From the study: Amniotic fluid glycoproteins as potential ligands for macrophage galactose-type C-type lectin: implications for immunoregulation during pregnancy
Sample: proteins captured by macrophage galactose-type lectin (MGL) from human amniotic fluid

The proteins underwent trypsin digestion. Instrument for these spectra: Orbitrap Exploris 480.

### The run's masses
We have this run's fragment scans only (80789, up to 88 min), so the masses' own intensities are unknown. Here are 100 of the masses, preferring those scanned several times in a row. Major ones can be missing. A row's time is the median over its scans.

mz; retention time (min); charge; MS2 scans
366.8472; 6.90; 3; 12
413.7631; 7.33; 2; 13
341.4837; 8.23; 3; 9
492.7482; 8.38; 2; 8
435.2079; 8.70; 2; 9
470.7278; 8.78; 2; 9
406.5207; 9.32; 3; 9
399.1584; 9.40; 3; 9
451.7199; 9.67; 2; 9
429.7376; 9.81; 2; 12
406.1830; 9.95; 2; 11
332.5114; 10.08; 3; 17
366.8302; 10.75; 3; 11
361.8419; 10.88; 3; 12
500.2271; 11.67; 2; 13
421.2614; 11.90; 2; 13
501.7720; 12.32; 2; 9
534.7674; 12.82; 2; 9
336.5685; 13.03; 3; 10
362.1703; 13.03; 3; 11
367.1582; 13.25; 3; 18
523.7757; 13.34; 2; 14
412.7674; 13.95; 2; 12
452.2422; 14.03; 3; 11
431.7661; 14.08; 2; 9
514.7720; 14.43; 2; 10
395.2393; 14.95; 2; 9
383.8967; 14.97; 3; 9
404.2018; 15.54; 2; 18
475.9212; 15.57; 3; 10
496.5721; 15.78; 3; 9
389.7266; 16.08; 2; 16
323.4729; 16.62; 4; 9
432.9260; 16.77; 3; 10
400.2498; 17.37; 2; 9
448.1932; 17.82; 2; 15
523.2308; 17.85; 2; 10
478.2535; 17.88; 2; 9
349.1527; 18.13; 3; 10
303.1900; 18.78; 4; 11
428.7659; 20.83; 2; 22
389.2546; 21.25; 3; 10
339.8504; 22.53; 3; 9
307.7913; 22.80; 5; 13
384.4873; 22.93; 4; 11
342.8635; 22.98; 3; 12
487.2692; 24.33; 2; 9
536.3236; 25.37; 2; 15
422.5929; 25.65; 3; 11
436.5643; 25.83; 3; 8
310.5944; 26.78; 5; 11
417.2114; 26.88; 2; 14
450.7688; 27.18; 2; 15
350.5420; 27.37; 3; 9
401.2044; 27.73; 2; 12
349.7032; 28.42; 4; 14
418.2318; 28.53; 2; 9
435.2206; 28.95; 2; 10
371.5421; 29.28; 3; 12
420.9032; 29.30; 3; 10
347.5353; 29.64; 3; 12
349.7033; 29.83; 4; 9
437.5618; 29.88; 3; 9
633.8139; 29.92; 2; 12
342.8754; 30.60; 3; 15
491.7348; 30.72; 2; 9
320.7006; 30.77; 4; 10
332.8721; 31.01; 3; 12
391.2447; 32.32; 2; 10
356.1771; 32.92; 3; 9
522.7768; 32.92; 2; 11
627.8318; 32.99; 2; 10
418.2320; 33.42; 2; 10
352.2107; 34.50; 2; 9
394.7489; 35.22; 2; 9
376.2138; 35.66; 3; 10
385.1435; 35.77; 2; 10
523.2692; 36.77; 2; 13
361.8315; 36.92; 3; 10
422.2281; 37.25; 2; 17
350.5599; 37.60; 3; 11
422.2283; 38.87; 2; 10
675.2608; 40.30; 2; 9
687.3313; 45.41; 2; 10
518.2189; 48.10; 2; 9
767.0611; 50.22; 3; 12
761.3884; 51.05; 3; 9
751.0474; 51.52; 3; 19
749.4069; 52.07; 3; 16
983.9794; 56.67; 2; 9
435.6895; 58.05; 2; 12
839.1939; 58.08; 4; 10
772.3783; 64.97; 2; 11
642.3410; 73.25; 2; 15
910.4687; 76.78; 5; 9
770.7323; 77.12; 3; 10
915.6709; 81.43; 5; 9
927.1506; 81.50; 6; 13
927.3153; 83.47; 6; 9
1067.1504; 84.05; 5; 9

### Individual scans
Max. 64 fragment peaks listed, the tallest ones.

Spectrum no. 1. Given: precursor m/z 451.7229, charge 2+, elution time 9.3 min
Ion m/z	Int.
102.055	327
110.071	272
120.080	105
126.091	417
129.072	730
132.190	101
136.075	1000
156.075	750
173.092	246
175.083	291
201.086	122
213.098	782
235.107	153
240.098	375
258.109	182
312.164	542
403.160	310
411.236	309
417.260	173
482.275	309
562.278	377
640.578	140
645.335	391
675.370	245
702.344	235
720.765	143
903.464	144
Assignment: EQYAVVGH
Match probability: 99%
Peaks accounted for:
- immonium Y, 136.075
- y2, 213.098
- y1, 156.075
- y3, 312.164
- y6, 645.335
- b2-H2O, 240.098
- a1, 102.055
- b3-H2O, 403.160
- y4, 411.236
- y5, 482.275
- immonium H, 110.071
- b2, 258.109
- internal YA, 235.107

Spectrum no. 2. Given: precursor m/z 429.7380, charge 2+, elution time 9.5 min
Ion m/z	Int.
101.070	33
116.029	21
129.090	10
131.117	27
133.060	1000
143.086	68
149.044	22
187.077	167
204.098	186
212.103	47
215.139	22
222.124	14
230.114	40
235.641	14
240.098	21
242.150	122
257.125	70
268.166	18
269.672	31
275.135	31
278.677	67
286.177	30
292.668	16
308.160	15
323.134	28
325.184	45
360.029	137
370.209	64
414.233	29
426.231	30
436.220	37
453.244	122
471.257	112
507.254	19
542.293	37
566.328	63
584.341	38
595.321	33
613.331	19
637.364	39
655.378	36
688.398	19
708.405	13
Assignment: IQQTIAAN
Match probability: 99%
Peaks accounted for:
- y1, 133.060
- y2, 204.098
- b4-H2O, 453.244
- b2, 242.150
- b4, 471.257
- y3-H2O, 257.125
- b3, 370.209
- b5-H2O, 566.328
- internal QT-H2O, 212.103
- internal QT, 230.114
- b6-H2O, 637.364
- b5, 584.341
- b6, 655.378
- immonium Q, 101.070
- y3, 275.135
- internal TIA, 286.177
- internal QTIA, 414.233
- internal TI, 215.139
- internal TIA-H2O, 268.166
- b7-H2O, 708.405

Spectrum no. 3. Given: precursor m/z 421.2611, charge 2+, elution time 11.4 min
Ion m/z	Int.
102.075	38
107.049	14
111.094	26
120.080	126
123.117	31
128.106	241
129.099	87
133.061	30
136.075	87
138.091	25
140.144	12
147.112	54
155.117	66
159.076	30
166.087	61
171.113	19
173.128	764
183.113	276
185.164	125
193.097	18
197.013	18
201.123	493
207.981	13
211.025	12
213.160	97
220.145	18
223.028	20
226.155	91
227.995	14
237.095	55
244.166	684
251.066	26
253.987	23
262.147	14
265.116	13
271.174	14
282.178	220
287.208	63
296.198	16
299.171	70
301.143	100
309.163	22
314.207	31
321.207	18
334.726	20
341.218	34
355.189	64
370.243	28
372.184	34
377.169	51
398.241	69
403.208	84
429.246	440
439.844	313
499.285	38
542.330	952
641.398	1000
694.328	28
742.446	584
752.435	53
Assignment: VTVLGQPK
Match probability: 99%
Peaks accounted for:
- y6, 641.398
- y5, 542.330
- a2, 173.128
- y2, 244.166
- y7, 742.446
- b2, 201.123
- y4, 429.246
- b2-H2O, 183.113
- b3-H2O, 282.178
- internal VL-CO, 185.164
- internal VL, 213.160
- y2-H2O, 226.155
- internal LGQ, 299.171
- internal VLGQ, 398.241
- y1, 147.112
- internal TVL, 314.207
- internal LG, 171.113
- y6++, 321.207
- internal TVL-H2O, 296.198

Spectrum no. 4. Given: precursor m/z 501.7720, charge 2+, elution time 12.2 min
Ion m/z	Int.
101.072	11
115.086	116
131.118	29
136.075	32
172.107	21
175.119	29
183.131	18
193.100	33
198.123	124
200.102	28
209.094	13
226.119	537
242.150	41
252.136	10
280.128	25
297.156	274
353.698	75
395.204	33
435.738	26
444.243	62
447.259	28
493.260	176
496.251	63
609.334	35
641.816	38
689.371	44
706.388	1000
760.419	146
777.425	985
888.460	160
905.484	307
Assignment: PQAPITGYR
Match probability: 99%
Peaks accounted for:
- y6, 706.388
- y7, 777.425
- b2, 226.119
- y8, 905.484
- b3, 297.156
- precursor-NH3++, 493.260
- y8-NH3, 888.460
- a2, 198.123
- y6++, 353.698
- y4, 496.251
- y8-H2O++, 444.243
- y5, 609.334
- y3, 395.204
- immonium Y, 136.075
- y1, 175.119
- internal QA, 200.102
- b3-NH3, 280.128
- internal QA-CO, 172.107
- b2-NH3, 209.094
- immonium Q, 101.072

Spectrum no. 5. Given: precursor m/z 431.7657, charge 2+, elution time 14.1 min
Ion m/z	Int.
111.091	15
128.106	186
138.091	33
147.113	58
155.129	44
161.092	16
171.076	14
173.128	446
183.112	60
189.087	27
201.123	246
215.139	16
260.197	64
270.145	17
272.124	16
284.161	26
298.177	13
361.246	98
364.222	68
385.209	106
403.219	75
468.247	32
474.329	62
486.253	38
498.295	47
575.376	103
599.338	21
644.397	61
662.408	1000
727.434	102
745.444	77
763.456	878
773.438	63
Assignment: VTSTLTIK
Match probability: 99%
Peaks accounted for:
- y6, 662.408
- y7, 763.456
- a2, 173.128
- b2, 201.123
- y5, 575.376
- y3, 361.246
- y7-H2O, 745.444
- internal TSTL, 403.219
- y2, 260.197
- y4, 474.329
- y6-H2O, 644.397
- b2-H2O, 183.112
- y1, 147.113
- internal TS, 189.087
- b3-H2O, 270.145
- internal TL, 215.139
- internal TS-CO, 161.092
- internal TS-H2O, 171.076

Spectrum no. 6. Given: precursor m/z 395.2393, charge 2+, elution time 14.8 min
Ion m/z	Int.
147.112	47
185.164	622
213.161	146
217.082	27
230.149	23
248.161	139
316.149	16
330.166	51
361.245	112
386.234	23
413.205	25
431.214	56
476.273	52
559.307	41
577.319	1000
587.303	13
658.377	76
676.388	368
Assignment: LVTDLTK
Match probability: 99%
Peaks accounted for:
- y5, 577.319
- a2, 185.164
- y6, 676.388
- b2, 213.161
- y2, 248.161
- y3, 361.245
- y6-H2O, 658.377
- internal TDLT, 431.214
- y4, 476.273
- internal TDL, 330.166
- y1, 147.112
- y5-H2O, 559.307
- internal TD, 217.082
- precursor-H2O++, 386.234
- y2-H2O, 230.149
- internal VTD, 316.149

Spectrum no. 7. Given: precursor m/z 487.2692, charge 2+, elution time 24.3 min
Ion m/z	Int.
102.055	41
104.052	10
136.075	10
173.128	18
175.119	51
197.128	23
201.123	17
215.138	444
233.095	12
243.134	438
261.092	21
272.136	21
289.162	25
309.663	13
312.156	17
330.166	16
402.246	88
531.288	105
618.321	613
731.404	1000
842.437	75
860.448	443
Assignment: IEISELNR
Match probability: 99%
Peaks accounted for:
- y6, 731.404
- y5, 618.321
- a2, 215.138
- y7, 860.448
- b2, 243.134
- y4, 531.288
- y3, 402.246
- y7-H2O, 842.437
- y1, 175.119
- immonium E, 102.055
- y2, 289.162
- y2-NH3, 272.136
- internal IS-CO, 173.128
- internal EIS-H2O, 312.156
- internal IS, 201.123
- internal EIS, 330.166
- y5++, 309.663

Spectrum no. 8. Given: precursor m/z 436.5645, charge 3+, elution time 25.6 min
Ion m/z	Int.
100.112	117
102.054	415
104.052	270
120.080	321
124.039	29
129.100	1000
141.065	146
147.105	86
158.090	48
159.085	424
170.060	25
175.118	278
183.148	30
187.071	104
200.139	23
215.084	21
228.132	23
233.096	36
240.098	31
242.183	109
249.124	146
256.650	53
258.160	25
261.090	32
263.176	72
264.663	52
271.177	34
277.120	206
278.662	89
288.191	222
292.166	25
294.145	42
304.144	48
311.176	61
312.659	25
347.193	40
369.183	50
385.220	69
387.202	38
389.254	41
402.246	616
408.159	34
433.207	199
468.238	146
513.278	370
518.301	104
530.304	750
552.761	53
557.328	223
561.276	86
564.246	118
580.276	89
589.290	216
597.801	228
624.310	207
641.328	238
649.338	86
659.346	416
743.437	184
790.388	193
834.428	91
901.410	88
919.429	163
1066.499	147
Assignment: IKFEMEQNLR
Match probability: 99%
Peaks accounted for:
- y4, 530.304
- y3, 402.246
- y5, 659.346
- immonium E, 102.054
- y4-NH3, 513.278
- immonium F, 120.080
- y1, 175.118
- immonium M, 104.052
- y9++, 597.801
- y9-NH3++, 589.290
- internal FE, 277.120
- y6, 790.388
- y7, 919.429
- y8, 1066.499
- internal FE-CO, 249.124
- b2, 242.183
- b4, 518.301
- b5, 649.338
- y3-NH3, 385.220
- y1-NH3, 158.090
- b3, 389.254
- internal EM-CO, 233.096
- y2-NH3, 271.177
- internal FEM, 408.159
- internal EM, 261.090

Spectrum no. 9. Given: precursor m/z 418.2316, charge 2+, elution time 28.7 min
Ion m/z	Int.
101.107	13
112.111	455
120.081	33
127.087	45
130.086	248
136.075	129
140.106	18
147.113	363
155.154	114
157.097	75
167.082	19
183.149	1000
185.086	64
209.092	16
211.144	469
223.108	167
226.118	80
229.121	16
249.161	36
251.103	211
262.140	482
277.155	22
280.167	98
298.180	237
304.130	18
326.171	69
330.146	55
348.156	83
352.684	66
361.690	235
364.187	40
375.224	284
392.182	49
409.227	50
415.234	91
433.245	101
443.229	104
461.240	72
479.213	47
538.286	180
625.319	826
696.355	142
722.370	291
Assignment: LPSYLDK
Match probability: 50%
Not ruled out: IPSYLDK (prob. 50%)
Peaks accounted for, taking the likeliest candidate:
- a2, 183.149
- y5, 625.319
- y2, 262.140
- b2, 211.144
- y1, 147.113
- y6, 722.370
- y3, 375.224
- y1-NH3, 130.086
- b3, 298.180
- y6++, 361.690
- internal SY, 251.103
- y4, 538.286
- internal SY-CO, 223.108
- immonium Y, 136.075
- b4-H2O, 443.229
- a4, 433.245
- b3-H2O, 280.167
- internal PSY, 348.156
- b4, 461.240
- y6-H2O++, 352.684
- internal PSY-H2O, 330.146
- precursor-H2O++, 409.227
- internal YLD, 392.182
- internal SYLD, 479.213
- internal SYL, 364.187
- internal YL-CO, 249.161
- internal YL, 277.155
- internal LD, 229.121
- immonium K, 101.107

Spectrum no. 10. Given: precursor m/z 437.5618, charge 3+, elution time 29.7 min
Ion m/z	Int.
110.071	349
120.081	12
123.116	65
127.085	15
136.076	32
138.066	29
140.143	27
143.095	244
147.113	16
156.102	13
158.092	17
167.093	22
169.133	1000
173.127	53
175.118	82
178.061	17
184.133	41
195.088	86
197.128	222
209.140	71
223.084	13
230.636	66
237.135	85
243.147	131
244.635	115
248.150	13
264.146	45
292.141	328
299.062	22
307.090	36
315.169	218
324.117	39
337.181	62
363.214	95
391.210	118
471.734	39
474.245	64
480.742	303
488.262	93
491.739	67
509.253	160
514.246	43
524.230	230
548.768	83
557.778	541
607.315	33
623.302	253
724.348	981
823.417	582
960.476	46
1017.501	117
Assignment: PVPGHVTVSIC[Methylthio]R
Match probability: 99%
Peaks accounted for:
- a2, 169.133
- y6, 724.348
- y7, 823.417
- y10++, 557.778
- immonium H, 110.071
- internal PGH, 292.141
- y8++, 480.742
- y5, 623.302
- y4, 524.230
- b2, 197.128
- y9++, 509.253
- internal VPGH, 391.210
- y9, 1017.501
- b5++, 244.635
- b5, 488.262
- internal GH, 195.088
- internal HV, 237.135
- y10-H2O++, 548.768
- y1, 175.118
- internal HV-CO, 209.140
- y8, 960.476
- y2, 324.117
- y8-H2O++, 471.734
- y2-NH3, 307.090
- y11++, 607.315
- internal GH-CO, 167.093
- y1-NH3, 158.092

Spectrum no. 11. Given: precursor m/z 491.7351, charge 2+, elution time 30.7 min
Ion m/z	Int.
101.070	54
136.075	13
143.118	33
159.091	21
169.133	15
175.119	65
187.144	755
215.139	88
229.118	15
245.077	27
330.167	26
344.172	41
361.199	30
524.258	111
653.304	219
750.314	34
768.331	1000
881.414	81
Assignment: TLDEYWR
Match probability: 99%
Peaks accounted for:
- y5, 768.331
- a2, 187.144
- y4, 653.304
- y3, 524.258
- b2, 215.139
- y6, 881.414
- y1, 175.119
- y2-NH3, 344.172
- y5-H2O, 750.314
- y2, 361.199
- internal DE, 245.077
- b3, 330.167
- immonium W, 159.091
- internal LD, 229.118
- immonium Y, 136.075

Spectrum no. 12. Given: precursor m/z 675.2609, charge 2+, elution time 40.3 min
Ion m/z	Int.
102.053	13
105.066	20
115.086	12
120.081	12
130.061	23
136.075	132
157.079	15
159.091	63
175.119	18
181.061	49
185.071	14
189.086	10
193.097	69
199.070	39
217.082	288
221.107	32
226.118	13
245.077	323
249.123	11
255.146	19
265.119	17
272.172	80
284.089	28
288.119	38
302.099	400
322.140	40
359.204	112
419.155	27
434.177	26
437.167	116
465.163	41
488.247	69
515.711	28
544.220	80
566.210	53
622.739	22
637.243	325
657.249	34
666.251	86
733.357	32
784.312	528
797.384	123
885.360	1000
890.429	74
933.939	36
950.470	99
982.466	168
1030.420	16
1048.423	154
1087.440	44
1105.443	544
Assignment: DEGYTFC[Methylthio]ESPR
Match probability: 99%
Peaks accounted for:
- y7, 885.360
- y9, 1105.443
- y6, 784.312
- b3, 302.099
- y5, 637.243
- b2, 245.077
- a2, 217.082
- y8, 1048.423
- immonium Y, 136.075
- a4, 437.167
- y3, 359.204
- precursor-H2O++, 666.251
- y9-H2O++, 544.220
- y2, 272.172
- y4, 488.247
- b5, 566.210
- y9-H2O, 1087.440
- b4, 465.163
- internal GYT, 322.140
- y8-H2O++, 515.711
- b3-H2O, 284.089
- y7-H2O++, 434.177
- y2-NH3, 255.146
- y1, 175.119
- internal YT, 265.119
- y8-H2O, 1030.420
- immonium F, 120.081
- internal TF, 249.123

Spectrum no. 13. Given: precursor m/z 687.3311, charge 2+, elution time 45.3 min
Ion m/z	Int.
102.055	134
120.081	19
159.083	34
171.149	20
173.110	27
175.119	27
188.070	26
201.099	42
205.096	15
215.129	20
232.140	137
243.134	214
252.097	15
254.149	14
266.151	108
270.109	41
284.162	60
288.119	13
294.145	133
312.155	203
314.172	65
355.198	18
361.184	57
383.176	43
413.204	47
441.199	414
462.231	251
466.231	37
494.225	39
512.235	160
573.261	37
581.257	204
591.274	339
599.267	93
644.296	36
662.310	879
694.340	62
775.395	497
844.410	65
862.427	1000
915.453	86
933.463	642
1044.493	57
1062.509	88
Assignment: [Gln->pyro-Glu]-QSLEASLAETEGR
Match probability: 99%
Peaks accounted for:
- y8, 862.427
- y6, 662.310
- y9, 933.463
- y7, 775.395
- b4, 441.199
- y5, 591.274
- y4, 462.231
- internal LE, 243.134
- b6-H2O, 581.257
- b3, 312.155
- b5, 512.235
- y2, 232.140
- immonium E, 102.055
- b3-H2O, 294.145
- b6, 599.267
- y10, 1062.509
- y9-H2O, 915.453
- internal LEA, 314.172
- y8-H2O, 844.410
- b7-H2O, 694.340
- a3, 284.162
- y3, 361.184
- y10-H2O, 1044.493
- a4, 413.204
- internal EAS-H2O, 270.109
- b5-H2O, 494.225
- y5-H2O, 573.261
- y6-H2O, 644.296
- y1, 175.119
- internal EAS, 288.119

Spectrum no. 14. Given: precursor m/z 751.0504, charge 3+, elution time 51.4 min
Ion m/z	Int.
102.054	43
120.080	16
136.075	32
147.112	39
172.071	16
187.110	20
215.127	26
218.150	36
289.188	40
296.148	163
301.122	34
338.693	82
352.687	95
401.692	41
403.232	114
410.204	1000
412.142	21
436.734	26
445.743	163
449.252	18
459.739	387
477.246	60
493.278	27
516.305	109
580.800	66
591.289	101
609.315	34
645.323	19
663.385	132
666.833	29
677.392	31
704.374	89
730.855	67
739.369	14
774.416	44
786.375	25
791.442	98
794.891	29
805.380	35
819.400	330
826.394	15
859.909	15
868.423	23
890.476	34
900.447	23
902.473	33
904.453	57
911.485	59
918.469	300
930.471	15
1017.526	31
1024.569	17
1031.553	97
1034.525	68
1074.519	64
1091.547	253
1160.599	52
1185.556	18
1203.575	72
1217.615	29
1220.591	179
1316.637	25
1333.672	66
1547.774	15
Assignment: [Delta:H(2)C(2)]-LGEHNIEVLEGNEQFINAAK
Match probability: 35%
Peaks accounted for:
- b7++, 410.204
- b8++, 459.739
- b7, 819.400
- b8, 918.469
- y10, 1091.547
- y11, 1220.591
- y6, 663.385
- y4, 403.232
- y7, 791.442
- b9, 1031.553
- y11-NH3, 1203.575
- y9, 1034.525
- b13++, 730.855
- y12, 1333.672
- b10++, 580.800
- y10-NH3, 1074.519
- b10, 1160.599
- y7-NH3, 774.416
- immonium E, 102.054
- b7-NH3++, 401.692
- y3, 289.188
- y1, 147.112
- y2, 218.150
- a8, 890.476
- b11++, 609.315
- y8-H2O, 902.473
- b11, 1217.615
- b14++, 794.891
- b14-NH3++, 786.375
- y12-NH3, 1316.637
- b8-H2O, 900.447
- b15++, 868.423
- immonium F, 120.080
- internal GN, 172.071
- b15-NH3++, 859.909

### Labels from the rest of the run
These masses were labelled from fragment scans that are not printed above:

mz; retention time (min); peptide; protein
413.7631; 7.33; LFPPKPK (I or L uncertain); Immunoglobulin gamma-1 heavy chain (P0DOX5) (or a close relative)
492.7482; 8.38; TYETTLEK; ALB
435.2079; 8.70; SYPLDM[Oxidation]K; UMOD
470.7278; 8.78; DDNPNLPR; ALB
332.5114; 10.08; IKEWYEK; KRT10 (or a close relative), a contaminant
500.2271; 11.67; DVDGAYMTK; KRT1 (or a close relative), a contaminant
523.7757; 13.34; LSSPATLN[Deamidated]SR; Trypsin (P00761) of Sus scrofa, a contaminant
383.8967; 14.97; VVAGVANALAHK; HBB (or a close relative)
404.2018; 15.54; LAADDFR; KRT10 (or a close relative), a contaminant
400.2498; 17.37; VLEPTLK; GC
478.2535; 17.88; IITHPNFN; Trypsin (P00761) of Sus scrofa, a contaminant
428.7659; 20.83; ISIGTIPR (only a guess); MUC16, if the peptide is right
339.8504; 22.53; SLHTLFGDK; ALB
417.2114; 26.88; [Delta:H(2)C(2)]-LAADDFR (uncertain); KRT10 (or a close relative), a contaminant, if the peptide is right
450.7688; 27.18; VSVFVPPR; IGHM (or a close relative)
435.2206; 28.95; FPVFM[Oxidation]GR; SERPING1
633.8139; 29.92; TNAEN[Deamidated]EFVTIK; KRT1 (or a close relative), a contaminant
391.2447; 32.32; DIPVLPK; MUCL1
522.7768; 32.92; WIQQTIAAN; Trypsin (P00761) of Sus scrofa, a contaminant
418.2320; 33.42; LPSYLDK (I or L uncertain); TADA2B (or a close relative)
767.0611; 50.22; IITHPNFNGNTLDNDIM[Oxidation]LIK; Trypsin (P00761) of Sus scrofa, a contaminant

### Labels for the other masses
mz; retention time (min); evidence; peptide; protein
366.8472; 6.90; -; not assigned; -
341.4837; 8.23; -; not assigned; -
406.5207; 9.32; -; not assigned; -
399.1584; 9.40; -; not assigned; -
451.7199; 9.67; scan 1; EQYAVVGH; ATRN
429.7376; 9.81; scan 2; IQQTIAAN; Trypsin (P00761) of Sus scrofa, a contaminant
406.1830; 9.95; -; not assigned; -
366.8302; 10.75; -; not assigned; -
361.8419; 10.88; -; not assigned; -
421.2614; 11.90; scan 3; VTVLGQPK; Immunoglobulin lambda-1 light chain (P0DOX8) (or a close relative)
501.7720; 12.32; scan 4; PQAPITGYR; FN1
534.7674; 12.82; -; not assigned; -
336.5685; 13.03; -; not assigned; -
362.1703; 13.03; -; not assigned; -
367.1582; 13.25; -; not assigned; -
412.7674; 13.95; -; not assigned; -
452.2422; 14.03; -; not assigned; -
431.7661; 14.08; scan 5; VTSTLTIK; IGHM (or a close relative)
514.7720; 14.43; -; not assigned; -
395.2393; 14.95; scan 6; LVTDLTK; ALB
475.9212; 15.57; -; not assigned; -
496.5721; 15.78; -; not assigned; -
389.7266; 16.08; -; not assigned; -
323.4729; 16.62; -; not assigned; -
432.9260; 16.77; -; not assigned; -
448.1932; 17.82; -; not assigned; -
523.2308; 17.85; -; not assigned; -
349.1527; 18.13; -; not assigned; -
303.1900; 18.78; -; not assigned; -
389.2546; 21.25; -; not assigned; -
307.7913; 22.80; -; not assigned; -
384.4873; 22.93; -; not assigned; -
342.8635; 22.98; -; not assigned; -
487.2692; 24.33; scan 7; IEISELNR; KRT1 (or a close relative), a contaminant
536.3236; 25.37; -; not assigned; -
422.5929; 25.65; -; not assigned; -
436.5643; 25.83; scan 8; IKFEMEQNLR; KRT9 (or a close relative), a contaminant
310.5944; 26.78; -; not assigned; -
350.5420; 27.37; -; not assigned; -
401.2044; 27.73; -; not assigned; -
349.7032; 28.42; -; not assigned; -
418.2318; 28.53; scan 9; LPSYLDK (I or L uncertain); TADA2B (or a close relative)
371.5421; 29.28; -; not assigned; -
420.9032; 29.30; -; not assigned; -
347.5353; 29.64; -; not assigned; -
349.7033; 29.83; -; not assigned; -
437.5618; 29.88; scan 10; PVPGHVTVSIC[Methylthio]R; A2M
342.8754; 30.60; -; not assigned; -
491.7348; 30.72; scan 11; TLDEYWR; UMOD
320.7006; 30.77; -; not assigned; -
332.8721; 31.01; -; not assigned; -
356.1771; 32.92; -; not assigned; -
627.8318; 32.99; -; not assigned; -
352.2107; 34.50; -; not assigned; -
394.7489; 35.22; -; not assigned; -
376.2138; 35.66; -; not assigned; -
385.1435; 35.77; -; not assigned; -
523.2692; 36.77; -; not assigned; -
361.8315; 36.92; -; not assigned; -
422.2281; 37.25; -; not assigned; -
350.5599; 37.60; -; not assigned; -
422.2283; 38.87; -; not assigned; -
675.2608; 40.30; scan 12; DEGYTFC[Methylthio]ESPR; MUC5AC
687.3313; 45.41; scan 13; [Gln->pyro-Glu]-QSLEASLAETEGR; KRT10 (or a close relative), a contaminant
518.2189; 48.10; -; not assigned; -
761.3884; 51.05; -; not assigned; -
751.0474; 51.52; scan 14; [Delta:H(2)C(2)]-LGEHNIEVLEGNEQFINAAK (only a guess); PRSS2 (or a close relative), if the peptide is right
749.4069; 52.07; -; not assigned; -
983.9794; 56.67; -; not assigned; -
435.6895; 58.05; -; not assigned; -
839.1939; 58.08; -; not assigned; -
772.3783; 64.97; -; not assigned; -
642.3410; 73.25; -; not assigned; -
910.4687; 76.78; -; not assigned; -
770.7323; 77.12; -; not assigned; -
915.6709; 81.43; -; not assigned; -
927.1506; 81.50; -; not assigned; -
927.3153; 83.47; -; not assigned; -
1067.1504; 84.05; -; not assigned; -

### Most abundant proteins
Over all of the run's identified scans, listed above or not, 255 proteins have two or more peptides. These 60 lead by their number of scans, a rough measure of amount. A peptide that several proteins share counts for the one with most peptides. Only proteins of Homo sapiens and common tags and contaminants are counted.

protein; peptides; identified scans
Trypsin (P00761, Sus scrofa), a common contaminant; 75; 635
Keratin, type II cytoskeletal 1 (KRT1, P04264), a common contaminant; 87; 395
Albumin (ALB, P02768); 122; 379
Keratin, type I cytoskeletal 10 (KRT10, P13645), a common contaminant; 79; 332
Keratin, type II cytoskeletal 2 epidermal (KRT2, P35908), a common contaminant; 69; 236
Fibronectin (FN1, P02751); 109; 235
Keratin, type I cytoskeletal 9 (KRT9, P35527), a common contaminant; 58; 194
Alpha-2-macroglobulin (A2M, P01023); 77; 175
Mucin-5B (MUC5B, Q9HC84); 75; 172
Uromodulin (UMOD, P07911); 39; 160
Galectin-3-binding protein (LGALS3BP, Q08380); 56; 141
Lactotransferrin (LTF, P02788); 56; 123
Serotransferrin (TF, P02787); 39; 98
Immunoglobulin heavy constant mu (IGHM, P01871); 28; 93
Mucin-5AC (MUC5AC, P98088); 43; 82
Plasma protease C1 inhibitor (SERPING1, P05155); 23; 82
Ceruloplasmin (CP, P00450); 52; 81
Keratin, type II cytoskeletal 5 (KRT5, P13647), a common contaminant; 30; 74
Keratin, type I cytoskeletal 14 (KRT14, P02533), a common contaminant; 32; 73
Apolipoprotein A-I (APOA1, P02647); 21; 71
Vascular endothelial growth factor receptor 1 (FLT1, P17948); 35; 68
Complement C3 (C3, P01024); 45; 63
Scavenger receptor cysteine-rich domain-containing protein DMBT1 (DMBT1, Q9UGM3); 27; 62
Diamine oxidase [copper-containing] (AOC1, P19801); 27; 60
Alpha-1-antitrypsin (SERPINA1, P01009); 28; 55
Immunoglobulin gamma-1 heavy chain (P0DOX5); 19; 51
Immunoglobulin kappa light chain (P0DOX7) (or a close relative); 15; 43
Keratin, type II cytoskeletal 6A (KRT6A, P02538), a common contaminant; 19; 42
Polymeric immunoglobulin receptor (PIGR, P01833); 23; 41
Bone marrow proteoglycan (PRG2, P13727); 21; 40
Pappalysin-1 (PAPPA, Q13219); 29; 39
Attractin (ATRN, O75882); 25; 38
Desmoplakin (DSP, P15924); 34; 37
Zinc-alpha-2-glycoprotein (AZGP1, P25311); 16; 37
Keratin, type I cytoskeletal 16 (KRT16, P08779), a common contaminant; 19; 36
Alpha-2-macroglobulin-like protein 1 (A2ML1, A8K2U0); 21; 32
Apolipoprotein B-100 (APOB, P04114); 30; 31
Protein AMBP (AMBP, P02760); 17; 29
Mucin-7 (MUC7, Q8TAX7); 8; 27
Complement C4-A (C4A, P0C0L4) (or a close relative); 20; 26
Haptoglobin (HP, P00738); 17; 26
Immunoglobulin lambda-1 light chain (P0DOX8) (or a close relative); 9; 25
IgGFc-binding protein (FCGBP, Q9Y6R7); 21; 24
Prostaglandin-H2 D-isomerase (PTGDS, P41222); 12; 23
Complement decay-accelerating factor (CD55, P08174); 9; 23
Pappalysin-2 (PAPPA2, Q9BXP8); 15; 22
Tenascin-X (TNXB, P22105); 18; 21
Thrombospondin-1 (THBS1, P07996); 14; 21
Desmoglein-1 (DSG1, Q02413), a common contaminant; 12; 21
Syntenin-1 (SDCBP, O00560); 11; 21
Aminopeptidase N (ANPEP, P15144); 15; 20
Vitronectin (VTN, P04004); 11; 20
Retinoic acid-induced protein 3 (GPRC5A, Q8NFJ5); 11; 20
Mucin-16 (MUC16, Q8WXI7); 9; 20
Keratin, type II cytoskeletal 1b (KRT77, Q7Z794), a common contaminant; 16; 19
Immunoglobulin heavy constant alpha 1 (IGHA1, P01876); 12; 19
Alpha-1-antichymotrypsin (SERPINA3, P01011); 11; 19
Transcriptional adapter 2-beta (TADA2B, Q86TJ2); 2; 19
Extracellular matrix protein 1 (ECM1, Q16610); 12; 18
Kininogen-1 (KNG1, P01042); 12; 18